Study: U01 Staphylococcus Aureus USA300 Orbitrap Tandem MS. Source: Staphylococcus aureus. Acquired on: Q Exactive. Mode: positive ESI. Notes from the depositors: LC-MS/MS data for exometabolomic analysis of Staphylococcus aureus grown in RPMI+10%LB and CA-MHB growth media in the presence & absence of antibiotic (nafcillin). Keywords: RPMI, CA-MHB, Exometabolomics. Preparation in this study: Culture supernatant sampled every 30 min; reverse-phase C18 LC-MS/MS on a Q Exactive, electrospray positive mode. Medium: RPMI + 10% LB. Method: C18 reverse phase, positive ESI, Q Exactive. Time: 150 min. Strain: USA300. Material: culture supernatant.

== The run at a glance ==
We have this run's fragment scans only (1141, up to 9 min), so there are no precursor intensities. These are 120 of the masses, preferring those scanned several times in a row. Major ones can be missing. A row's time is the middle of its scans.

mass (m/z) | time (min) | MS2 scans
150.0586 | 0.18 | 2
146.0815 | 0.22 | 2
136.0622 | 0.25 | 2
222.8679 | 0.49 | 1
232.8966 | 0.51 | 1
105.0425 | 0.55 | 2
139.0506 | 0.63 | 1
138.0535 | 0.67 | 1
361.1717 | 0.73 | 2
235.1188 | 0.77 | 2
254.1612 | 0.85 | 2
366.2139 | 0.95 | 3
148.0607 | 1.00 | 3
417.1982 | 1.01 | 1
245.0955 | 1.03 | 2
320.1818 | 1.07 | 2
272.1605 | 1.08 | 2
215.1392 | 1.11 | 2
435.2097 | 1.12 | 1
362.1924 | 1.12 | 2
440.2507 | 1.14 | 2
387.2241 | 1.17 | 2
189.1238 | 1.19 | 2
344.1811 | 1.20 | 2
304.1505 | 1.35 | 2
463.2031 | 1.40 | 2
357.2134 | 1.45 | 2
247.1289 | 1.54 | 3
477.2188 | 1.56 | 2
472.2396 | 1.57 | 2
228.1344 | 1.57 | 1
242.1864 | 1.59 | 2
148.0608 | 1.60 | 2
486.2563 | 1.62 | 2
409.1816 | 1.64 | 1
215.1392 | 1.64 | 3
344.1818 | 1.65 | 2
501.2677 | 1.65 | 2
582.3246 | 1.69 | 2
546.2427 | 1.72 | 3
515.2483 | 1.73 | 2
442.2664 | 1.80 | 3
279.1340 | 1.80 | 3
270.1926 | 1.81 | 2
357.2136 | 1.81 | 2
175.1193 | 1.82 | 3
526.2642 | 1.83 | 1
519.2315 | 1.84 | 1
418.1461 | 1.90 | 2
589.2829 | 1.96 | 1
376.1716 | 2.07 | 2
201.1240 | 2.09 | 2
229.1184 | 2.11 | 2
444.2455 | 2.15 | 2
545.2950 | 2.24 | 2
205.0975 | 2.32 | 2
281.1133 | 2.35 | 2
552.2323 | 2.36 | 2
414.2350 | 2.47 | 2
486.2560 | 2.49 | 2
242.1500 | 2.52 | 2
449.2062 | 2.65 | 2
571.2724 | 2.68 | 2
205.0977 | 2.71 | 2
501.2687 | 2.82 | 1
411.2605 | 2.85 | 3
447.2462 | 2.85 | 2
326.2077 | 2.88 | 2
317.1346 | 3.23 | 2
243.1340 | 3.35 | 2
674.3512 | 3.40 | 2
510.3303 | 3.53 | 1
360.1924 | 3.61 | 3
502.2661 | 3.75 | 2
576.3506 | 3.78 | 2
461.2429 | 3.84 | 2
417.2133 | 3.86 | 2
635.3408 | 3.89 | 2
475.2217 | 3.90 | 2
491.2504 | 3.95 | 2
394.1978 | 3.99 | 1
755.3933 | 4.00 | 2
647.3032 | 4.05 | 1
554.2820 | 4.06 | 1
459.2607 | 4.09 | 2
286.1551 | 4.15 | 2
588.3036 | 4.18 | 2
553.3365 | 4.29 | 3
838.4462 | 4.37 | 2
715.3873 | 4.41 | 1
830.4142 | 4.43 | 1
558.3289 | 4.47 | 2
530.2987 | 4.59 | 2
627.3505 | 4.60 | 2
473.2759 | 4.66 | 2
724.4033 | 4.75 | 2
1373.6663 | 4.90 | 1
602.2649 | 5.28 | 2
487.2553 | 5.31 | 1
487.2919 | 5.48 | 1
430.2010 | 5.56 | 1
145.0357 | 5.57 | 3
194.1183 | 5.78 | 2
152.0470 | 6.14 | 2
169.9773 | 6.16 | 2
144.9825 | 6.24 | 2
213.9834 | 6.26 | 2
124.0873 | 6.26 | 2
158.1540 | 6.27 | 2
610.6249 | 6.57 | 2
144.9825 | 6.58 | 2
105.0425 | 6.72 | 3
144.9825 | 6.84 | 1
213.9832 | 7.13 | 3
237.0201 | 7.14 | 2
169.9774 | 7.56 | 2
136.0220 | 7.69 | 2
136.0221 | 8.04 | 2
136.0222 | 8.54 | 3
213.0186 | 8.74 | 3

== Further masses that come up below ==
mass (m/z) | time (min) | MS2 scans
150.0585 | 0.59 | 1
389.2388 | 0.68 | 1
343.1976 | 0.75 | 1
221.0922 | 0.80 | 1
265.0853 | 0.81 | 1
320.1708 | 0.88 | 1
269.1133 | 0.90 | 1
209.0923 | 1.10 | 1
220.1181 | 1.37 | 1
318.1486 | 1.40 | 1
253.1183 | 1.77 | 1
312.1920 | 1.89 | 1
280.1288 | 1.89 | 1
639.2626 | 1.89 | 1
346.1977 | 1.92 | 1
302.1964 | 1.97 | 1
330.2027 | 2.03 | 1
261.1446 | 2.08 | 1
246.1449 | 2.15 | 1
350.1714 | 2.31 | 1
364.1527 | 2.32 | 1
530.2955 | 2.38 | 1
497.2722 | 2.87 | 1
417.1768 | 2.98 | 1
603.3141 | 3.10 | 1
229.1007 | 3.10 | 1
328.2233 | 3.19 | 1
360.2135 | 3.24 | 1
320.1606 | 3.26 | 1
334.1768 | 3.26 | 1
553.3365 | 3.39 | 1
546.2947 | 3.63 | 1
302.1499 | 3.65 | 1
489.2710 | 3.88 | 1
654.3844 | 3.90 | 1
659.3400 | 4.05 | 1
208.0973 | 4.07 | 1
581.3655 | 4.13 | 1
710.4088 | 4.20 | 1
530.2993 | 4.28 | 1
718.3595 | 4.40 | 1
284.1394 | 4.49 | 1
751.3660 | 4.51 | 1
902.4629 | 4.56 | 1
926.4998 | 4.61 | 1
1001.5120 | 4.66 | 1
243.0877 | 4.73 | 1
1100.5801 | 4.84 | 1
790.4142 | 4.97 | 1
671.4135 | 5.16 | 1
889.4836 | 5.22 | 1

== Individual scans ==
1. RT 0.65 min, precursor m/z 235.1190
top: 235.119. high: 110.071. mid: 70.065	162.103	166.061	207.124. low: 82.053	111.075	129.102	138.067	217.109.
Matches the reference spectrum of Cyclo(his-pro). Formula C11H14N4O2, ion [M+H]+, structure O=C1NC(Cc2cnc[nH]2)C(=O)N2CCCC12.
Peak formulas, by exact mass:
70.065: C4H8N+
110.071: C5H8N3+
138.067: C6H8N3O+
162.103: C9H12N3+
166.061: C7H8N3O2+
207.124: C10H15N4O+
217.109: C11H13N4O+
235.119: precursor

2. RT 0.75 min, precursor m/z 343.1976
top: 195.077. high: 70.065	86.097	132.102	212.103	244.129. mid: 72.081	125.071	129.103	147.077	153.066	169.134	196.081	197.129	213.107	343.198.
Tentatively Val-Pro-Gln, CC(C)C(N)C(=O)N1CCCC1C(=O)NC(CCC(N)=O)C(=O)O or a related isomer (C15H26N4O5, [M+H]+).
Peak formulas, by exact mass:
70.065: C4H8N+
72.081: C4H10N+
86.097: C5H12N+
125.071: C6H9N2O+
129.103: C6H13N2O+
132.102: C6H14NO2+
147.077: C5H11N2O3+
153.066: C7H9N2O2+
169.134: C9H17N2O+
195.077: C9H11N2O3+
197.129: C10H17N2O2+
212.103: C9H14N3O3+
244.129: C10H18N3O4+
343.198: precursor

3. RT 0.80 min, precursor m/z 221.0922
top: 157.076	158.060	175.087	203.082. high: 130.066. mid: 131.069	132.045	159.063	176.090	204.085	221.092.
Tentatively Oxindolylalanine, NC(CC1C(=O)Nc2ccccc21)C(=O)O (C11H12N2O3, [M+H]+).
Structure candidates for C11H12N2O3 [M+H]+, most likely first:
Oxindolylalanine, NC(CC1C(=O)Nc2ccccc21)C(=O)O 53%
O=C(O)C1CC2c3ccccc3NOC2N1 4%
2-(3-amino-2-oxo-3,4-dihydro-1H-quinolin-4-yl)acetic acid, NC1C(=O)Nc2ccccc2C1CC(=O)O 4%
O=C(O)C1CC2(O)c3ccccc3NC2N1 3%
something else 36%
Peak formulas, by exact mass:
130.066: C9H8N+
132.045: C8H6NO+
157.076: C10H9N2+
158.060: C10H8NO+
175.087: C10H11N2O+
203.082: C11H11N2O2+
221.092: precursor

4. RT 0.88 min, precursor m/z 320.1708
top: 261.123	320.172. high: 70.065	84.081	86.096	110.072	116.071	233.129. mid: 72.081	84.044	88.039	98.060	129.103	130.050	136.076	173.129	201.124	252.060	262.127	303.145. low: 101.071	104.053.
Tentatively N=C(N)NCCCC1NC(=O)C(Cc2ccc(O)cc2)NC1=O or a related isomer (C15H21N5O3, [M+H]+).
Peak formulas, by exact mass:
70.065: C4H8N+
72.081: C4H10N+
84.044: C4H6NO+
84.081: C5H10N+
86.096: C5H12N+
88.039: C3H6NO2+
98.060: C5H8NO+
101.071: C4H9N2O+
110.072: C5H8N3+
116.071: C5H10NO2+
129.103: C6H13N2O+
130.050: C5H8NO3+
136.076: C8H10NO+
173.129: C8H17N2O2+
201.124: C9H17N2O3+
233.129: C13H17N2O2+
261.123: C14H17N2O3+
303.145: C15H19N4O3+
320.172: precursor

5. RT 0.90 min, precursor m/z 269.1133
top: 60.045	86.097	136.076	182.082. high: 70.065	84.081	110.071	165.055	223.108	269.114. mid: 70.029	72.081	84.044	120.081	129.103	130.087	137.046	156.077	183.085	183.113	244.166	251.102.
Tentatively Ser-Tyr, NC(CO)C(=O)NC(Cc1ccc(O)cc1)C(=O)O or a related isomer (C12H16N2O5, [M+H]+). Class: Carboxylic acids and derivatives.
Peak formulas, by exact mass:
60.045: C2H6NO+
70.029: C3H4NO+
70.065: C4H8N+
72.081: C4H10N+
84.044: C4H6NO+
84.081: C5H10N+
86.097: C5H12N+
120.081: C8H10N+
129.103: C6H13N2O+
130.087: C6H12NO2+
136.076: C8H10NO+
165.055: C9H9O3+
182.082: C9H12NO3+
183.113: C9H15N2O2+
223.108: C11H15N2O3+
251.102: C12H15N2O4+
269.114: precursor

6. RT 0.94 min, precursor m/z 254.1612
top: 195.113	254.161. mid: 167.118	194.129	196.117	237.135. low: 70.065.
Tentatively Verpacamide A, NC(N)=NCCCC1NC(=O)C2CCCN2C1=O or a related isomer (C11H19N5O2, [M+H]+). Class: Carboxylic acids and derivatives.
Peak formulas, by exact mass:
70.065: C4H8N+
167.118: C9H15N2O+
194.129: C10H16N3O+
195.113: C10H15N2O2+
237.135: C11H17N4O2+
254.161: precursor

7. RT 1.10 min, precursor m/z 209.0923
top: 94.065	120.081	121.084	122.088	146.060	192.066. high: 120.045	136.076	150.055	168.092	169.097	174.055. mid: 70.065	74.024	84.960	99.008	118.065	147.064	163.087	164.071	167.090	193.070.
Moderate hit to Kynurenine, Nc1ccccc1C(=O)CC(N)C(=O)O; C10H12N2O3 as [M+H]+. The formula is firmer than the structure.
Peak formulas, by exact mass:
74.024: C2H4NO2+
94.065: C6H8N+
99.008: C4H3O3+
118.065: C8H8N+
120.045: C7H6NO+
136.076: C8H10NO+
146.060: C9H8NO+
150.055: C8H8NO2+
163.087: C9H11N2O+
164.071: C9H10NO2+
174.055: C10H8NO2+
192.066: C10H10NO3+

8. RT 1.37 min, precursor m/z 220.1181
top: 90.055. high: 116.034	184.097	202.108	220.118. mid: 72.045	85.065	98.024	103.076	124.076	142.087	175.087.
Level 2: pantothenic acid | C9H17NO5 | [M+H]+ | CC(C)(CO)C(O)C(=O)NCCC(=O)O.
Peak formulas, by exact mass:
72.045: C3H6NO+
85.065: C5H9O+
90.055: C3H8NO2+
98.024: C4H4NO2+
103.076: C5H11O2+ (*C(O)C(C)(C)CO)
116.034: C4H6NO3+ (*C(=O)NCCC(=O)O)
124.076: C7H10NO+
142.087: C7H12NO2+
184.097: C9H14NO3+
202.108: C9H16NO4+
220.118: precursor

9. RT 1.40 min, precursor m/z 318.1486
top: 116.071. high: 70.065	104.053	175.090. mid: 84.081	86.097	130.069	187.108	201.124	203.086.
Tentatively Met-Ala-Pro, CSCCC(N)C(=O)NC(C)C(=O)N1CCCC1C(=O)O or a related isomer (C13H23N3O4S, [M+H]+). Class: Polypeptides.
Peak formulas, by exact mass:
70.065: C4H8N+
84.081: C5H10N+
86.097: C5H12N+
104.053: C4H10NS+
116.071: C5H10NO2+
130.069: C6H12NS+
175.090: C7H15N2OS+
187.108: C8H15N2O3+
201.124: C9H17N2O3+
203.086: C8H15N2O2S+

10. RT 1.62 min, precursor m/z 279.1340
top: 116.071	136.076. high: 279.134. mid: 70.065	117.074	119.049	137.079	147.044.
Neutral formula C14H18N2O4 ([M+H]+); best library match tyrosyl-proline, SMILES NC(Cc1ccc(O)cc1)C(=O)N1CCCC1C(=O)O. Compound class: Organic acids and derivatives / Carboxylic acids and derivatives.
Peak formulas, by exact mass:
70.065: C4H8N+ pyrrolinium (proline/pyrrolidine immonium)
116.071: C5H10NO2+ (*N1CCCC1C(=O)O)
119.049: C8H7O+
136.076: C8H10NO+ tyrosine immonium
147.044: C9H7O2+
279.134: precursor

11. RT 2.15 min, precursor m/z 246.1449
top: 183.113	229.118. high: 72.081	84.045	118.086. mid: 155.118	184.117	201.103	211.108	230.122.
Tentatively Pyroglutamylvaline, CC(C)C(NC(=O)C1CCC(=O)N1)C(=O)O or a related isomer (C10H16N2O4, [M+NH4]+). Class: Carboxylic acids and derivatives.
Peak formulas, by exact mass:
72.081: C4H10N+
84.045: C4H6NO+
118.086: C5H12NO2+
155.118: C8H15N2O+
183.113: C9H15N2O2+
211.108: C10H15N2O3+
229.118: C10H17N2O4+

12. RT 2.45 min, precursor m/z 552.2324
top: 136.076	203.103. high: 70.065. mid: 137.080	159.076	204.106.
Tentatively CC(NC(=O)C(N)CC(=O)O)C(=O)NC(Cc1ccc(O)cc1)C(=O)N1CCCC1C(=O)NC(CO)C(=O)O or a related isomer (C24H33N5O10, [M+H]+). Class: Polypeptides.
Structure candidates for C24H33N5O10 [M+H]+, most likely first:
CC(NC(=O)C(N)CC(=O)O)C(=O)NC(Cc1ccc(O)cc1)C(=O)N1CCCC1C(=O)NC(CO)C(=O)O 24%
NCC(=O)NC(CCC(=O)O)C(=O)NC(Cc1ccc(O)cc1)C(=O)N1CCCC1C(=O)NC(CO)C(=O)O (in silico) 3%
something else 73%
Peak formulas, by exact mass:
70.065: C4H8N+
136.076: C8H10NO+
159.076: C6H11N2O3+
203.103: C8H15N2O4+

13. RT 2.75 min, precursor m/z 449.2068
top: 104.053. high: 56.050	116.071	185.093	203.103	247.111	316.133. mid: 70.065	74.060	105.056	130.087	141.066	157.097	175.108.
Tentatively CSCCC(NC(=O)C(NC(=O)C(N)C(C)O)C(C)O)C(=O)N1CCCC1C(=O)O or a related isomer (C18H32N4O7S, [M+H]+).
Peak formulas, by exact mass:
56.050: C3H6N+
70.065: C4H8N+
74.060: C3H8NO+
104.053: C4H10NS+
116.071: C5H10NO2+
130.087: C6H12NO2+
141.066: C6H9N2O2+
157.097: C7H13N2O2+
175.108: C7H15N2O3+
185.093: C8H13N2O3+
203.103: C8H15N2O4+
247.111: C10H19N2O3S+
316.133: C13H22N3O4S+

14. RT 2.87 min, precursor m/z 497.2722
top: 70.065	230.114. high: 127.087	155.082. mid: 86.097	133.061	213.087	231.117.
Tentatively CCC(C)C(NC(=O)C1CCCN1C(=O)CN)C(=O)N1CCCC1C(=O)NC(CC(N)=O)C(=O)O or a related isomer (C22H36N6O7, [M+H]+). Class: Polypeptides.
Structure candidates for C22H36N6O7 [M+H]+, most likely first:
CCC(C)C(NC(=O)C1CCCN1C(=O)CN)C(=O)N1CCCC1C(=O)NC(CC(N)=O)C(=O)O 20%
CC(C)CC(NC(=O)C1CCCN1C(=O)CN)C(=O)N1CCCC1C(=O)NC(CC(N)=O)C(=O)O (in silico) 6%
something else 74%
Peak formulas, by exact mass:
70.065: C4H8N+
86.097: C5H12N+
127.087: C6H11N2O+
133.061: C4H9N2O3+
155.082: C7H11N2O2+
213.087: C9H13N2O4+
230.114: C9H16N3O4+

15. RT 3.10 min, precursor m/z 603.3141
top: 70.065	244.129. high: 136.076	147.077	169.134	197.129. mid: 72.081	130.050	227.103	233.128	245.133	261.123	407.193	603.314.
Likely CC(C)C(N)C(=O)N1CCCC1C(=O)NC(Cc1ccc(O)cc1)C(=O)N1CCCC1C(=O)NC(CCC(N)=O)C(=O)O or a close isomer (C29H42N6O8, [M+H]+).
Peak formulas, by exact mass:
70.065: C4H8N+
72.081: C4H10N+
130.050: C5H8NO3+
136.076: C8H10NO+
147.077: C5H11N2O3+
169.134: C9H17N2O+
197.129: C10H17N2O2+
227.103: C10H15N2O4+
233.128: C13H17N2O2+
244.129: C10H18N3O4+
261.123: C14H17N2O3+
407.193: C19H27N4O6+
603.314: precursor

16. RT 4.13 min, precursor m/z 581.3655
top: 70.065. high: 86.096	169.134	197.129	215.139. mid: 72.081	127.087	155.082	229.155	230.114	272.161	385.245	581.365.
Tentatively CC(C)CC(NC(=O)C(NC(=O)C1CCCN1)C(C)C)C(=O)NCC(=O)N1CCCC1C(=O)NC(C(=O)O)C(C)C or a related isomer (C28H48N6O7, [M+H]+). Class: Polypeptides.
Structure candidates for C28H48N6O7 [M+H]+, most likely first:
CC(C)CC(NC(=O)C(NC(=O)C1CCCN1)C(C)C)C(=O)NCC(=O)N1CCCC1C(=O)NC(C(=O)O)C(C)C 42%
something else 58%
Peak formulas, by exact mass:
70.065: C4H8N+
72.081: C4H10N+
86.096: C5H12N+
127.087: C6H11N2O+
155.082: C7H11N2O2+
169.134: C9H17N2O+
197.129: C10H17N2O2+
215.139: C10H19N2O3+
229.155: C11H21N2O3+
230.114: C9H16N3O4+
272.161: C12H22N3O4+
385.245: C18H33N4O5+
581.365: precursor

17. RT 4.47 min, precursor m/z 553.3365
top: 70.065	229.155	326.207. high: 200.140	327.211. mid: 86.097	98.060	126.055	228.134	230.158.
Tentatively CCC(C)C(NC(=O)C(N)CC(N)=O)C(=O)N1CCCC1C(=O)N1CCCC1C(=O)NC(CC(C)C)C(=O)O or a related isomer (C26H44N6O7, [M+H]+). Class: Polypeptides.
Peak formulas, by exact mass:
70.065: C4H8N+
86.097: C5H12N+
98.060: C5H8NO+
126.055: C6H8NO2+
200.140: C9H18N3O2+
228.134: C10H18N3O3+
229.155: C11H21N2O3+
326.207: C16H28N3O4+

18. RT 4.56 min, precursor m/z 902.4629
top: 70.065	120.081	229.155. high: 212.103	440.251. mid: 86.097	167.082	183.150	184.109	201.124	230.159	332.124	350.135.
Tentatively CCC(C)C(NC(=O)C1CCCN1C(=O)C(CC(N)=O)NC(=O)C1CCCN1C(=O)C(NC(=O)C(CC(=O)O)NC(=O)C(CO)NC(=O)C(N)Cc1ccccc1)C(C)CC)C(=O)O or a related isomer (C42H63N9O13, [M+H]+). Class: Peptidomimetics.
Structure candidates for C42H63N9O13 [M+H]+, most likely first:
CCC(C)C(NC(=O)C1CCCN1C(=O)C(CC(N)=O)NC(=O)C1CCCN1C(=O)C(NC(=O)C(CC(=O)O)NC(=O)C(CO)NC(=O)C(N)Cc1ccccc1)C(C)CC)C(=O)O 28%
CCC(C)C(NC(=O)C(CC(=O)O)NC(=O)C(CO)NC(=O)C(N)Cc1ccccc1)C(=O)N1CCCC1C(=O)NC(CC(N)=O)C(=O)N1CCCC1C(=O)NC(CC(C)C)C(=O)O (in silico) 3%
something else 69%
Peak formulas, by exact mass:
70.065: C4H8N+
86.097: C5H12N+
120.081: C8H10N+
167.082: C8H11N2O2+
183.150: C10H19N2O+
184.109: C8H14N3O2+
201.124: C9H17N2O3+
212.103: C9H14N3O3+
229.155: C11H21N2O3+
332.124: C16H18N3O5+
350.135: C16H20N3O6+

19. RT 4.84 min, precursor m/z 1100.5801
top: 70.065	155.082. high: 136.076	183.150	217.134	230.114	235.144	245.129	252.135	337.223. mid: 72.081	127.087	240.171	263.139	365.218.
Tentatively CCC(C)C(NC(=O)C1CCCN1C(=O)CNC(=O)C1CCCN1C(=O)C(Cc1ccccc1)NC(=O)C1CCCN1C(=O)C(Cc1ccc(O)cc1)NC(=O)C(N)C(C)C)C(=O)N1CCCC1C(=O)NC(CC(N)=O)C(=O)O or a related isomer (C55H77N11O13, [M+H]+). Class: Carboxylic acids and derivatives.
Peak formulas, by exact mass:
70.065: C4H8N+
72.081: C4H10N+
127.087: C6H11N2O+
136.076: C8H10NO+
155.082: C7H11N2O2+
183.150: C10H19N2O+
217.134: C13H17N2O+
230.114: C9H16N3O4+
235.144: C13H19N2O2+
240.171: C12H22N3O2+
245.129: C14H17N2O2+
252.135: C12H18N3O3+
263.139: C14H19N2O3+

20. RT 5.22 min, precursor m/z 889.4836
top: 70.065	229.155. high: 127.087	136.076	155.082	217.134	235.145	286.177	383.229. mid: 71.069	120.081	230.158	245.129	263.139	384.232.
Tentatively CCC(C)C(NC(=O)C1CCCN1C(=O)CNC(=O)C1CCCN1C(=O)C(Cc1ccccc1)NC(=O)C1CCCN1C(=O)C(Cc1ccc(O)cc1)NC(=O)C(N)C(C)C)C(=O)O or a related isomer (C46H64N8O10, [M+H]+). Class: Carboxylic acids and derivatives.
Structure candidates for C46H64N8O10 [M+H]+, most likely first:
CCC(C)C(NC(=O)C1CCCN1C(=O)CNC(=O)C1CCCN1C(=O)C(Cc1ccccc1)NC(=O)C1CCCN1C(=O)C(Cc1ccc(O)cc1)NC(=O)C(N)C(C)C)C(=O)O 23%
CCC(C)C(NC(=O)C1CCCN1C(=O)CNC(=O)C1CCCN1C(=O)C(Cc1ccccc1)NC(=O)C1CCCN1C(=O)C(NC(=O)C(N)Cc1ccc(O)cc1)C(C)C)C(=O)O (in silico) 3%
something else 74%
Peak formulas, by exact mass:
70.065: C4H8N+
120.081: C8H10N+
127.087: C6H11N2O+
136.076: C8H10NO+
155.082: C7H11N2O2+
217.134: C13H17N2O+
229.155: C11H21N2O3+
235.145: C13H19N2O2+
245.129: C14H17N2O2+
263.139: C14H19N2O3+
286.177: C13H24N3O4+

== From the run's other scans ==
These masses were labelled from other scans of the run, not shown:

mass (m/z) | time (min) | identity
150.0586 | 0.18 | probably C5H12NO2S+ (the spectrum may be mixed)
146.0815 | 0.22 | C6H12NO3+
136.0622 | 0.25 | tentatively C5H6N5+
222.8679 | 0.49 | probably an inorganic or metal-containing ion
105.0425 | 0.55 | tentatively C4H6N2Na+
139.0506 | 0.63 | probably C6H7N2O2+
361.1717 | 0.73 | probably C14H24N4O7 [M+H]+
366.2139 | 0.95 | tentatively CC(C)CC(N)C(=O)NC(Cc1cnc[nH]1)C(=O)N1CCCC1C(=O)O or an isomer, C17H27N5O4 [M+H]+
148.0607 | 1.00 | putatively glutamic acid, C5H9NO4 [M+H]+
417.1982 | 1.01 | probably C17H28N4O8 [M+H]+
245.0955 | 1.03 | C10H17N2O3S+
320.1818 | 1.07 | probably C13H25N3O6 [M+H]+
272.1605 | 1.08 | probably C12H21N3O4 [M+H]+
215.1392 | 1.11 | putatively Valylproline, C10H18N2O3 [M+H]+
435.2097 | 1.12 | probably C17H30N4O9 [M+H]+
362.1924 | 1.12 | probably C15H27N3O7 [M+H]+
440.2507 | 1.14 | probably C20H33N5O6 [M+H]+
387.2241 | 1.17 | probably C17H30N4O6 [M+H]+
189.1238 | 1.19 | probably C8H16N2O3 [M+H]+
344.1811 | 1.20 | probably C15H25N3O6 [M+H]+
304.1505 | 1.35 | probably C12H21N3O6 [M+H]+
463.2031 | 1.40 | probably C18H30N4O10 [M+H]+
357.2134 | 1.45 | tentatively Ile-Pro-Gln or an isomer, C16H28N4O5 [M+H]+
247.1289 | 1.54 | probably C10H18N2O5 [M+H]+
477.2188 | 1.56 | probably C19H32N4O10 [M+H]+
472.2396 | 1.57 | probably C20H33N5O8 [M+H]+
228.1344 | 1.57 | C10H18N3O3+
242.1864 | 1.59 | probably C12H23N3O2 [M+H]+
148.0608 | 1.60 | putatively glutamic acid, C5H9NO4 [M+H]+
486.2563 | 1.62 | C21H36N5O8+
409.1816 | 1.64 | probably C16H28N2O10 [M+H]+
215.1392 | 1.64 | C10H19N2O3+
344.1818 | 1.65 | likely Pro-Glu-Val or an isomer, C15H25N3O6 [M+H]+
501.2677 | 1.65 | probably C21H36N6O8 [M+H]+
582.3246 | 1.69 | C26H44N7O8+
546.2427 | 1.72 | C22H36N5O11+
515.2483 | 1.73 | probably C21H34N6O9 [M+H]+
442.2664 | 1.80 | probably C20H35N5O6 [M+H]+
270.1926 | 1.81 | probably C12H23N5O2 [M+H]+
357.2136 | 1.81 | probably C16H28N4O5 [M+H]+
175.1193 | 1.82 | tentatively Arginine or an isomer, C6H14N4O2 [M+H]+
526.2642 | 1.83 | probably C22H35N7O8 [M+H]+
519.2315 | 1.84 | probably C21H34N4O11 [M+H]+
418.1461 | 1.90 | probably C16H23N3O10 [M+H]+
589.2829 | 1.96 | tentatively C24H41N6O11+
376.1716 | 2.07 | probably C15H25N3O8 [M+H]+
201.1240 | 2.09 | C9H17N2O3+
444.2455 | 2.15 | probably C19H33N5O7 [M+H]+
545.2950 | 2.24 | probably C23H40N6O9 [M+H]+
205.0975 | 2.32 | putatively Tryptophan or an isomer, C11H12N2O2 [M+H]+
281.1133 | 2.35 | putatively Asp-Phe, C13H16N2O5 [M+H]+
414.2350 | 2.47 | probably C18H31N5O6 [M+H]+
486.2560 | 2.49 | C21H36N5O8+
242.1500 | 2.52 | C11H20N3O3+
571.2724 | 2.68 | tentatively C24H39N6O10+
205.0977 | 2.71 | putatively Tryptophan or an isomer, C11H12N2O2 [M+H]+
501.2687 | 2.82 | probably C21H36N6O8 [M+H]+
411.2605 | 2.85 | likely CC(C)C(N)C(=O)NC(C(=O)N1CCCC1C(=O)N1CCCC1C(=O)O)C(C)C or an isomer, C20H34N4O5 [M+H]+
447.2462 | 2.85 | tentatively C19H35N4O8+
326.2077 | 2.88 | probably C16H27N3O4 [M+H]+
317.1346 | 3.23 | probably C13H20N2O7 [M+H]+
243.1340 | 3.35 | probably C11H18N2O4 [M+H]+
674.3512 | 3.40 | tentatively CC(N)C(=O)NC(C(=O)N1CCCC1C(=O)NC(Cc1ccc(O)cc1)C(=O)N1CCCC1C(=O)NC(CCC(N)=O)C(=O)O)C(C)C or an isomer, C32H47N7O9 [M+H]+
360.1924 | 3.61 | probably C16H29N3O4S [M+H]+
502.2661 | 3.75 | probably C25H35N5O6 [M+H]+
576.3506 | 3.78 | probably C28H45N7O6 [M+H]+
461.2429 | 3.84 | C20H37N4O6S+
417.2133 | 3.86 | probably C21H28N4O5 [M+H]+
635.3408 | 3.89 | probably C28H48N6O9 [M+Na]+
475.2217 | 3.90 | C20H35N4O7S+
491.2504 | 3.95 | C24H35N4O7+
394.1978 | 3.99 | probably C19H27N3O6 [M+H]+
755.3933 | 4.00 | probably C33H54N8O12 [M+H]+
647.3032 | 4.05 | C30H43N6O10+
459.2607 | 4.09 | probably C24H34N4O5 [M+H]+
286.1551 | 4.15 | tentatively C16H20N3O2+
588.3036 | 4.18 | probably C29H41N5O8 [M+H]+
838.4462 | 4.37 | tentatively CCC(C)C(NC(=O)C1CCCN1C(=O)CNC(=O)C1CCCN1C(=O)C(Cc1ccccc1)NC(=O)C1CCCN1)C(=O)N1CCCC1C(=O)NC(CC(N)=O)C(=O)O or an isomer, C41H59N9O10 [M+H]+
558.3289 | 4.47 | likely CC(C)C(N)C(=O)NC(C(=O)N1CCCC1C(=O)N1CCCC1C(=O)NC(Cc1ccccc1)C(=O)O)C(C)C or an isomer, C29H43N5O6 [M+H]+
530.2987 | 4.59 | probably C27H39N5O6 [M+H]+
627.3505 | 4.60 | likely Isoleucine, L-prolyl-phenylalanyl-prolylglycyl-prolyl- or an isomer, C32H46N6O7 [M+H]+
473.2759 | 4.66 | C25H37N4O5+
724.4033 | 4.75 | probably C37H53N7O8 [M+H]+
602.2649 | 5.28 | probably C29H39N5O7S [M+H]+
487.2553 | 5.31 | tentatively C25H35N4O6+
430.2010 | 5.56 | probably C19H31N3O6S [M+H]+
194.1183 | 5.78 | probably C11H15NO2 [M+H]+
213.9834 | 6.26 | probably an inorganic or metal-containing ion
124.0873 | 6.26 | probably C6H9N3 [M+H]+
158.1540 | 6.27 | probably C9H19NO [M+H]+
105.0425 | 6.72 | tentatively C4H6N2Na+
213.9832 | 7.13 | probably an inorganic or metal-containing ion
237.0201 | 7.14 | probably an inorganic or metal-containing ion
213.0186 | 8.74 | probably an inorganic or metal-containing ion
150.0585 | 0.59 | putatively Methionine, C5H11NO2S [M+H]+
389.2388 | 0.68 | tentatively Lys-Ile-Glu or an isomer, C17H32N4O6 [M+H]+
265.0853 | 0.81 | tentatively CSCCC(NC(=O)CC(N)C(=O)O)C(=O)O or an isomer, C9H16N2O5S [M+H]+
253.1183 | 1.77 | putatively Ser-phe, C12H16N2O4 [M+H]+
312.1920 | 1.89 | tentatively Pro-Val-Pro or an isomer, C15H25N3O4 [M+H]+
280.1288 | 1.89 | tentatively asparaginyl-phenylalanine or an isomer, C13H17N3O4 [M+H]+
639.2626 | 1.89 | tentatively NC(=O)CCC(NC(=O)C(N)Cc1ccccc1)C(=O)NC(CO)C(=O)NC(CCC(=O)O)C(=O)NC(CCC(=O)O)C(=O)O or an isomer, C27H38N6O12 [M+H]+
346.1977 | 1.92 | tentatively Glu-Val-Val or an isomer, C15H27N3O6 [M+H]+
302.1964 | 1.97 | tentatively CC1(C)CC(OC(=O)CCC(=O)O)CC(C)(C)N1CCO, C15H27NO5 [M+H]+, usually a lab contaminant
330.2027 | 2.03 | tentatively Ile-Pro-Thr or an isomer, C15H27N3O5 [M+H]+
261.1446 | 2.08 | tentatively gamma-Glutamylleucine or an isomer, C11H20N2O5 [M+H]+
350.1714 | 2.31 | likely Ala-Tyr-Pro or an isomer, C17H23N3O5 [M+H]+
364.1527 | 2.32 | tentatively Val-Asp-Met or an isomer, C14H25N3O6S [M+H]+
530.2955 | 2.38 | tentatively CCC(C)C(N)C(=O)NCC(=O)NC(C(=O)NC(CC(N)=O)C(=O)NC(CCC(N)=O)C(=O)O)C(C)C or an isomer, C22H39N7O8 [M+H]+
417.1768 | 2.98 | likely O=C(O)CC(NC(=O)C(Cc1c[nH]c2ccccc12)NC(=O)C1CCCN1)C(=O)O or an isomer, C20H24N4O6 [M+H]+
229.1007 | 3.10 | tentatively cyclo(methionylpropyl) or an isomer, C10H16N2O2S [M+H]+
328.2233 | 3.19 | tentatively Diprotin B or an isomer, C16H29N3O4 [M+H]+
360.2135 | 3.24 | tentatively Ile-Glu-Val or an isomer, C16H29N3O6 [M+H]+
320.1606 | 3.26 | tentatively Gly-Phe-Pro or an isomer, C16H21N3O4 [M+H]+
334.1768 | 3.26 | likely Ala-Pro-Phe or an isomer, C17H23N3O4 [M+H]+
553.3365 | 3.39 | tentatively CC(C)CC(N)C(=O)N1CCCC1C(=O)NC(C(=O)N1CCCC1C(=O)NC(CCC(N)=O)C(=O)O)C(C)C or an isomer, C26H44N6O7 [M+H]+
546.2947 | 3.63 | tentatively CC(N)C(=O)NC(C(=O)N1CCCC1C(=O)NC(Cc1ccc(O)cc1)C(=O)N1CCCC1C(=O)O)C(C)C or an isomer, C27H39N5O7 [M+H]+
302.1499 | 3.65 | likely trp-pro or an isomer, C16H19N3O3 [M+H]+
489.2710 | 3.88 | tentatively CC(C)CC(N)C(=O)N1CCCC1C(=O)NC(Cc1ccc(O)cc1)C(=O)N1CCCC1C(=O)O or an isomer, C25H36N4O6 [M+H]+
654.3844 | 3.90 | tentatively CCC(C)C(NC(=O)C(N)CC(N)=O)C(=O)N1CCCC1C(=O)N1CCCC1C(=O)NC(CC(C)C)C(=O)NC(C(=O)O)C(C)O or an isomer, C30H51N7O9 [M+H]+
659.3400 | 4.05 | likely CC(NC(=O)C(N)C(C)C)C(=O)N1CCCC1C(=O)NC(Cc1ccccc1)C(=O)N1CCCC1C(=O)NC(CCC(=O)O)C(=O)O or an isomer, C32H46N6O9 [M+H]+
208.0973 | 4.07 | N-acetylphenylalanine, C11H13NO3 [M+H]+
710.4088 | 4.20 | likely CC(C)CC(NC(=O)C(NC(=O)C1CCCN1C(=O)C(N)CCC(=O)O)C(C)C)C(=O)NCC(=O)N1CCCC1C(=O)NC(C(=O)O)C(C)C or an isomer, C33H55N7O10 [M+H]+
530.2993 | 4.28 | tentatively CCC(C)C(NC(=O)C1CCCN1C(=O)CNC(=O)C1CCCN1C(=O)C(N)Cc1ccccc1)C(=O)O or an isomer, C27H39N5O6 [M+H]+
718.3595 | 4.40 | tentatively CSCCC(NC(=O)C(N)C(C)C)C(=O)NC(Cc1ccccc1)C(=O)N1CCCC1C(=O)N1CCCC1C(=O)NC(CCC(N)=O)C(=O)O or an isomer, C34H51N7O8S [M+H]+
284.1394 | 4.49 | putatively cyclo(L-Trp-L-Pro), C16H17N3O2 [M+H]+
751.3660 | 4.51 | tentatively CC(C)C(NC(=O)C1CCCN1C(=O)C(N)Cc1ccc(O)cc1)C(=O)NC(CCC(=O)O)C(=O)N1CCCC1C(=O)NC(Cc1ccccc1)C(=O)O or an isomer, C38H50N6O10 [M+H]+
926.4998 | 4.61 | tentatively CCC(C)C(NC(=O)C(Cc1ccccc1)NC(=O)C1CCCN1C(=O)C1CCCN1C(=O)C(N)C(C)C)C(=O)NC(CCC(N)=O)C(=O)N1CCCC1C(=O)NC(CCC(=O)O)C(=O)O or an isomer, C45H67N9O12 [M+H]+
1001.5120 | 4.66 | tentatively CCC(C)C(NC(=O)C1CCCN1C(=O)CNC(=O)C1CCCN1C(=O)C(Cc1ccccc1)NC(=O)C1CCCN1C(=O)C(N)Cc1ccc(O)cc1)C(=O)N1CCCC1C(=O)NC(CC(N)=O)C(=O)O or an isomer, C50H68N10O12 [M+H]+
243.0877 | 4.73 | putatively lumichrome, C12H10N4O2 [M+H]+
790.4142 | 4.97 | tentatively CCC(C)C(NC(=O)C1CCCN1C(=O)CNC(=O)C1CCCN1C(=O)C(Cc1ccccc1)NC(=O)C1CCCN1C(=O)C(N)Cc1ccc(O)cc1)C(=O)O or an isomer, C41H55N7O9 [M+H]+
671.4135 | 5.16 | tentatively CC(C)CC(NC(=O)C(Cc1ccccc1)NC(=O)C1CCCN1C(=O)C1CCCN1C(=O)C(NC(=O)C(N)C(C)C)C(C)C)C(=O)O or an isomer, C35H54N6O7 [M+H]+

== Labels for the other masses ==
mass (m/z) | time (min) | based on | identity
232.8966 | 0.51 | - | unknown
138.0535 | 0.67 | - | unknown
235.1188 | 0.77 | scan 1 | putatively Cyclo(his-pro), C11H14N4O2 [M+H]+
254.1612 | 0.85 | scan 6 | tentatively Verpacamide A or an isomer, C11H19N5O2 [M+H]+
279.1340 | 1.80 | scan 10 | putatively tyrosyl-proline, C14H18N2O4 [M+H]+
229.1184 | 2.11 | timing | probably [M+H]+ of the molecule that gives 246.1449 (tentatively Pyroglutamylvaline or an isomer)
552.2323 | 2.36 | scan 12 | tentatively CC(NC(=O)C(N)CC(=O)O)C(=O)NC(Cc1ccc(O)cc1)C(=O)N1CCCC1C(=O)NC(CO)C(=O)O or an isomer, C24H33N5O10 [M+H]+
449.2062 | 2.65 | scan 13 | tentatively CSCCC(NC(=O)C(NC(=O)C(N)C(C)O)C(C)O)C(=O)N1CCCC1C(=O)O or an isomer, C18H32N4O7S [M+H]+
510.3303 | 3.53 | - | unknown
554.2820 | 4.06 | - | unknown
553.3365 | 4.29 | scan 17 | tentatively CCC(C)C(NC(=O)C(N)CC(N)=O)C(=O)N1CCCC1C(=O)N1CCCC1C(=O)NC(CC(C)C)C(=O)O or an isomer, C26H44N6O7 [M+H]+
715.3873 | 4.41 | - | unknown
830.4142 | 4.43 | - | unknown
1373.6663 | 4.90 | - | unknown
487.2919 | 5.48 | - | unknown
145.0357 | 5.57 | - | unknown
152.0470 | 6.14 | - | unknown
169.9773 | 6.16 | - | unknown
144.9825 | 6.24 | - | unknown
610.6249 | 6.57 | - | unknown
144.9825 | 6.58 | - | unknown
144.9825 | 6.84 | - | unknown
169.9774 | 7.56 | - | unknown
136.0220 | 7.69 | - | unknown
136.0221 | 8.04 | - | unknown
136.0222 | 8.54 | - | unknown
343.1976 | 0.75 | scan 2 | tentatively Val-Pro-Gln or an isomer, C15H26N4O5 [M+H]+
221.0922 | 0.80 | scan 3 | tentatively Oxindolylalanine, C11H12N2O3 [M+H]+
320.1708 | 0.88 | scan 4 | tentatively N=C(N)NCCCC1NC(=O)C(Cc2ccc(O)cc2)NC1=O or an isomer, C15H21N5O3 [M+H]+
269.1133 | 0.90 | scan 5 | tentatively Ser-Tyr or an isomer, C12H16N2O5 [M+H]+
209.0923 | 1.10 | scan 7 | tentatively Kynurenine or an isomer, C10H12N2O3 [M+H]+
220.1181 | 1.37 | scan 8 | putatively pantothenic acid, C9H17NO5 [M+H]+
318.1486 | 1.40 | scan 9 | tentatively Met-Ala-Pro or an isomer, C13H23N3O4S [M+H]+
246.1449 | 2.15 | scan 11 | tentatively Pyroglutamylvaline or an isomer, C10H16N2O4 [M+NH4]+
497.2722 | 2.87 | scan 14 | tentatively CCC(C)C(NC(=O)C1CCCN1C(=O)CN)C(=O)N1CCCC1C(=O)NC(CC(N)=O)C(=O)O or an isomer, C22H36N6O7 [M+H]+
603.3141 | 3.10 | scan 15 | likely CC(C)C(N)C(=O)N1CCCC1C(=O)NC(Cc1ccc(O)cc1)C(=O)N1CCCC1C(=O)NC(CCC(N)=O)C(=O)O or an isomer, C29H42N6O8 [M+H]+
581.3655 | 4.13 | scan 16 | tentatively CC(C)CC(NC(=O)C(NC(=O)C1CCCN1)C(C)C)C(=O)NCC(=O)N1CCCC1C(=O)NC(C(=O)O)C(C)C or an isomer, C28H48N6O7 [M+H]+
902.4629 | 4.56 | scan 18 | tentatively CCC(C)C(NC(=O)C1CCCN1C(=O)C(CC(N)=O)NC(=O)C1CCCN1C(=O)C(NC(=O)C(CC(=O)O)NC(=O)C(CO)NC(=O)C(N)Cc1ccccc1)C(C)CC)C(=O)O or an isomer, C42H63N9O13 [M+H]+
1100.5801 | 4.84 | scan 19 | tentatively CCC(C)C(NC(=O)C1CCCN1C(=O)CNC(=O)C1CCCN1C(=O)C(Cc1ccccc1)NC(=O)C1CCCN1C(=O)C(Cc1ccc(O)cc1)NC(=O)C(N)C(C)C)C(=O)N1CCCC1C(=O)NC(CC(N)=O)C(=O)O or an isomer, C55H77N11O13 [M+H]+
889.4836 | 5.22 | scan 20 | tentatively CCC(C)C(NC(=O)C1CCCN1C(=O)CNC(=O)C1CCCN1C(=O)C(Cc1ccccc1)NC(=O)C1CCCN1C(=O)C(Cc1ccc(O)cc1)NC(=O)C(N)C(C)C)C(=O)O or an isomer, C46H64N8O10 [M+H]+

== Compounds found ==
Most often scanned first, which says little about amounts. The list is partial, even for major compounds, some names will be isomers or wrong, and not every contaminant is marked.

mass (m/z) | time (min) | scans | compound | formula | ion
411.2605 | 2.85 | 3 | likely CC(C)C(N)C(=O)NC(C(=O)N1CCCC1C(=O)N1CCCC1C(=O)O)C(C)C or an isomer | C20H34N4O5 | [M+H]+
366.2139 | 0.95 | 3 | tentatively CC(C)CC(N)C(=O)NC(Cc1cnc[nH]1)C(=O)N1CCCC1C(=O)O or an isomer | C17H27N5O4 | [M+H]+
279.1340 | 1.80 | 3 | putatively tyrosyl-proline | C14H18N2O4 | [M+H]+
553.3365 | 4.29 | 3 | tentatively CCC(C)C(NC(=O)C(N)CC(N)=O)C(=O)N1CCCC1C(=O)N1CCCC1C(=O)NC(CC(C)C)C(=O)O or an isomer | C26H44N6O7 | [M+H]+
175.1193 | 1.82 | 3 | tentatively Arginine or an isomer | C6H14N4O2 | [M+H]+
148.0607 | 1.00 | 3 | putatively glutamic acid | C5H9NO4 | [M+H]+
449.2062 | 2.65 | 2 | tentatively CSCCC(NC(=O)C(NC(=O)C(N)C(C)O)C(C)O)C(=O)N1CCCC1C(=O)O or an isomer | C18H32N4O7S | [M+H]+
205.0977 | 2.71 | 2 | putatively Tryptophan or an isomer | C11H12N2O2 | [M+H]+
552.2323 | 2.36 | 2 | tentatively CC(NC(=O)C(N)CC(=O)O)C(=O)NC(Cc1ccc(O)cc1)C(=O)N1CCCC1C(=O)NC(CO)C(=O)O or an isomer | C24H33N5O10 | [M+H]+
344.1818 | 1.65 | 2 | likely Pro-Glu-Val or an isomer | C15H25N3O6 | [M+H]+
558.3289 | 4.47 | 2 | likely CC(C)C(N)C(=O)NC(C(=O)N1CCCC1C(=O)N1CCCC1C(=O)NC(Cc1ccccc1)C(=O)O)C(C)C or an isomer | C29H43N5O6 | [M+H]+
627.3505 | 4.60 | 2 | likely Isoleucine, L-prolyl-phenylalanyl-prolylglycyl-prolyl- or an isomer | C32H46N6O7 | [M+H]+
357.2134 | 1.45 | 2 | tentatively Ile-Pro-Gln or an isomer | C16H28N4O5 | [M+H]+
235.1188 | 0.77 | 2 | putatively Cyclo(his-pro) | C11H14N4O2 | [M+H]+
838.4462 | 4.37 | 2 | tentatively CCC(C)C(NC(=O)C1CCCN1C(=O)CNC(=O)C1CCCN1C(=O)C(Cc1ccccc1)NC(=O)C1CCCN1)C(=O)N1CCCC1C(=O)NC(CC(N)=O)C(=O)O or an isomer | C41H59N9O10 | [M+H]+
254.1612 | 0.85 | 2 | tentatively Verpacamide A or an isomer | C11H19N5O2 | [M+H]+
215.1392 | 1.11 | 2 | putatively Valylproline | C10H18N2O3 | [M+H]+
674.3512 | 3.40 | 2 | tentatively CC(N)C(=O)NC(C(=O)N1CCCC1C(=O)NC(Cc1ccc(O)cc1)C(=O)N1CCCC1C(=O)NC(CCC(N)=O)C(=O)O)C(C)C or an isomer | C32H47N7O9 | [M+H]+
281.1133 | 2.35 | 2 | putatively Asp-Phe | C13H16N2O5 | [M+H]+
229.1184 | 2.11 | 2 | tentatively Pyroglutamylvaline or an isomer | C10H16N2O4 | probably [M+H]+
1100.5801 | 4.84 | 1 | tentatively CCC(C)C(NC(=O)C1CCCN1C(=O)CNC(=O)C1CCCN1C(=O)C(Cc1ccccc1)NC(=O)C1CCCN1C(=O)C(Cc1ccc(O)cc1)NC(=O)C(N)C(C)C)C(=O)N1CCCC1C(=O)NC(CC(N)=O)C(=O)O or an isomer | C55H77N11O13 | [M+H]+
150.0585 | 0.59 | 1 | putatively Methionine | C5H11NO2S | [M+H]+
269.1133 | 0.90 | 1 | tentatively Ser-Tyr or an isomer | C12H16N2O5 | [M+H]+
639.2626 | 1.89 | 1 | tentatively NC(=O)CCC(NC(=O)C(N)Cc1ccccc1)C(=O)NC(CO)C(=O)NC(CCC(=O)O)C(=O)NC(CCC(=O)O)C(=O)O or an isomer | C27H38N6O12 | [M+H]+
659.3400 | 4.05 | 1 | likely CC(NC(=O)C(N)C(C)C)C(=O)N1CCCC1C(=O)NC(Cc1ccccc1)C(=O)N1CCCC1C(=O)NC(CCC(=O)O)C(=O)O or an isomer | C32H46N6O9 | [M+H]+
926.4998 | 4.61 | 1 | tentatively CCC(C)C(NC(=O)C(Cc1ccccc1)NC(=O)C1CCCN1C(=O)C1CCCN1C(=O)C(N)C(C)C)C(=O)NC(CCC(N)=O)C(=O)N1CCCC1C(=O)NC(CCC(=O)O)C(=O)O or an isomer | C45H67N9O12 | [M+H]+
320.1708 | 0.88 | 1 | tentatively N=C(N)NCCCC1NC(=O)C(Cc2ccc(O)cc2)NC1=O or an isomer | C15H21N5O3 | [M+H]+
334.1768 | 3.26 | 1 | likely Ala-Pro-Phe or an isomer | C17H23N3O4 | [M+H]+
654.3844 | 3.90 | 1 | tentatively CCC(C)C(NC(=O)C(N)CC(N)=O)C(=O)N1CCCC1C(=O)N1CCCC1C(=O)NC(CC(C)C)C(=O)NC(C(=O)O)C(C)O or an isomer | C30H51N7O9 | [M+H]+
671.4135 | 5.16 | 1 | tentatively CC(C)CC(NC(=O)C(Cc1ccccc1)NC(=O)C1CCCN1C(=O)C1CCCN1C(=O)C(NC(=O)C(N)C(C)C)C(C)C)C(=O)O or an isomer | C35H54N6O7 | [M+H]+
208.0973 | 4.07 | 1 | N-acetylphenylalanine | C11H13NO3 | [M+H]+
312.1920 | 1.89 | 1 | tentatively Pro-Val-Pro or an isomer | C15H25N3O4 | [M+H]+
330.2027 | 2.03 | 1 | tentatively Ile-Pro-Thr or an isomer | C15H27N3O5 | [M+H]+
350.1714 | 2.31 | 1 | likely Ala-Tyr-Pro or an isomer | C17H23N3O5 | [M+H]+
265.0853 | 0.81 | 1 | tentatively CSCCC(NC(=O)CC(N)C(=O)O)C(=O)O or an isomer | C9H16N2O5S | [M+H]+
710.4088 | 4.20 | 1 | likely CC(C)CC(NC(=O)C(NC(=O)C1CCCN1C(=O)C(N)CCC(=O)O)C(C)C)C(=O)NCC(=O)N1CCCC1C(=O)NC(C(=O)O)C(C)C or an isomer | C33H55N7O10 | [M+H]+
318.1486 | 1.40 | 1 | tentatively Met-Ala-Pro or an isomer | C13H23N3O4S | [M+H]+
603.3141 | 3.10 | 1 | likely CC(C)C(N)C(=O)N1CCCC1C(=O)NC(Cc1ccc(O)cc1)C(=O)N1CCCC1C(=O)NC(CCC(N)=O)C(=O)O or an isomer | C29H42N6O8 | [M+H]+
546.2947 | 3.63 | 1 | tentatively CC(N)C(=O)NC(C(=O)N1CCCC1C(=O)NC(Cc1ccc(O)cc1)C(=O)N1CCCC1C(=O)O)C(C)C or an isomer | C27H39N5O7 | [M+H]+
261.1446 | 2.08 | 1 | tentatively gamma-Glutamylleucine or an isomer | C11H20N2O5 | [M+H]+
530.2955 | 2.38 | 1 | tentatively CCC(C)C(N)C(=O)NCC(=O)NC(C(=O)NC(CC(N)=O)C(=O)NC(CCC(N)=O)C(=O)O)C(C)C or an isomer | C22H39N7O8 | [M+H]+
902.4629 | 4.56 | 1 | tentatively CCC(C)C(NC(=O)C1CCCN1C(=O)C(CC(N)=O)NC(=O)C1CCCN1C(=O)C(NC(=O)C(CC(=O)O)NC(=O)C(CO)NC(=O)C(N)Cc1ccccc1)C(C)CC)C(=O)O or an isomer | C42H63N9O13 | [M+H]+
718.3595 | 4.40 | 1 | tentatively CSCCC(NC(=O)C(N)C(C)C)C(=O)NC(Cc1ccccc1)C(=O)N1CCCC1C(=O)N1CCCC1C(=O)NC(CCC(N)=O)C(=O)O or an isomer | C34H51N7O8S | [M+H]+
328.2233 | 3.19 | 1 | tentatively Diprotin B or an isomer | C16H29N3O4 | [M+H]+
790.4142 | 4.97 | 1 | tentatively CCC(C)C(NC(=O)C1CCCN1C(=O)CNC(=O)C1CCCN1C(=O)C(Cc1ccccc1)NC(=O)C1CCCN1C(=O)C(N)Cc1ccc(O)cc1)C(=O)O or an isomer | C41H55N7O9 | [M+H]+
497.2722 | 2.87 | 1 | tentatively CCC(C)C(NC(=O)C1CCCN1C(=O)CN)C(=O)N1CCCC1C(=O)NC(CC(N)=O)C(=O)O or an isomer | C22H36N6O7 | [M+H]+
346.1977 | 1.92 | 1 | tentatively Glu-Val-Val or an isomer | C15H27N3O6 | [M+H]+
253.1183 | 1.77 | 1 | putatively Ser-phe | C12H16N2O4 | [M+H]+
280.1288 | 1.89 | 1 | tentatively asparaginyl-phenylalanine or an isomer | C13H17N3O4 | [M+H]+
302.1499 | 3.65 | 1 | likely trp-pro or an isomer | C16H19N3O3 | [M+H]+
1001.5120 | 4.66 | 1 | tentatively CCC(C)C(NC(=O)C1CCCN1C(=O)CNC(=O)C1CCCN1C(=O)C(Cc1ccccc1)NC(=O)C1CCCN1C(=O)C(N)Cc1ccc(O)cc1)C(=O)N1CCCC1C(=O)NC(CC(N)=O)C(=O)O or an isomer | C50H68N10O12 | [M+H]+
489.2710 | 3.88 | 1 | tentatively CC(C)CC(N)C(=O)N1CCCC1C(=O)NC(Cc1ccc(O)cc1)C(=O)N1CCCC1C(=O)O or an isomer | C25H36N4O6 | [M+H]+
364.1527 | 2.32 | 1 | tentatively Val-Asp-Met or an isomer | C14H25N3O6S | [M+H]+
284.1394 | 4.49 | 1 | putatively cyclo(L-Trp-L-Pro) | C16H17N3O2 | [M+H]+
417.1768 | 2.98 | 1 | likely O=C(O)CC(NC(=O)C(Cc1c[nH]c2ccccc12)NC(=O)C1CCCN1)C(=O)O or an isomer | C20H24N4O6 | [M+H]+
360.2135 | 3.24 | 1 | tentatively Ile-Glu-Val or an isomer | C16H29N3O6 | [M+H]+
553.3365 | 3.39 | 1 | tentatively CC(C)CC(N)C(=O)N1CCCC1C(=O)NC(C(=O)N1CCCC1C(=O)NC(CCC(N)=O)C(=O)O)C(C)C or an isomer | C26H44N6O7 | [M+H]+
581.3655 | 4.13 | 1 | tentatively CC(C)CC(NC(=O)C(NC(=O)C1CCCN1)C(C)C)C(=O)NCC(=O)N1CCCC1C(=O)NC(C(=O)O)C(C)C or an isomer | C28H48N6O7 | [M+H]+
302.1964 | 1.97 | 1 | tentatively CC1(C)CC(OC(=O)CCC(=O)O)CC(C)(C)N1CCO, usually a lab contaminant | C15H27NO5 | [M+H]+
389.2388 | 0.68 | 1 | tentatively Lys-Ile-Glu or an isomer | C17H32N4O6 | [M+H]+
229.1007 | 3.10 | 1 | tentatively cyclo(methionylpropyl) or an isomer | C10H16N2O2S | [M+H]+
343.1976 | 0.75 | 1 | tentatively Val-Pro-Gln or an isomer | C15H26N4O5 | [M+H]+
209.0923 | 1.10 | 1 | tentatively Kynurenine or an isomer | C10H12N2O3 | [M+H]+
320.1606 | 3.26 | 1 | tentatively Gly-Phe-Pro or an isomer | C16H21N3O4 | [M+H]+
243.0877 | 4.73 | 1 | putatively lumichrome | C12H10N4O2 | [M+H]+
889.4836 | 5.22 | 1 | tentatively CCC(C)C(NC(=O)C1CCCN1C(=O)CNC(=O)C1CCCN1C(=O)C(Cc1ccccc1)NC(=O)C1CCCN1C(=O)C(Cc1ccc(O)cc1)NC(=O)C(N)C(C)C)C(=O)O or an isomer | C46H64N8O10 | [M+H]+
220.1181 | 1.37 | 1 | putatively pantothenic acid | C9H17NO5 | [M+H]+
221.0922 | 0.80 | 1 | tentatively Oxindolylalanine | C11H12N2O3 | [M+H]+
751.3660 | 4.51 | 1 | tentatively CC(C)C(NC(=O)C1CCCN1C(=O)C(N)Cc1ccc(O)cc1)C(=O)NC(CCC(=O)O)C(=O)N1CCCC1C(=O)NC(Cc1ccccc1)C(=O)O or an isomer | C38H50N6O10 | [M+H]+
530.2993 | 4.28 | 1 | tentatively CCC(C)C(NC(=O)C1CCCN1C(=O)CNC(=O)C1CCCN1C(=O)C(N)Cc1ccccc1)C(=O)O or an isomer | C27H39N5O6 | [M+H]+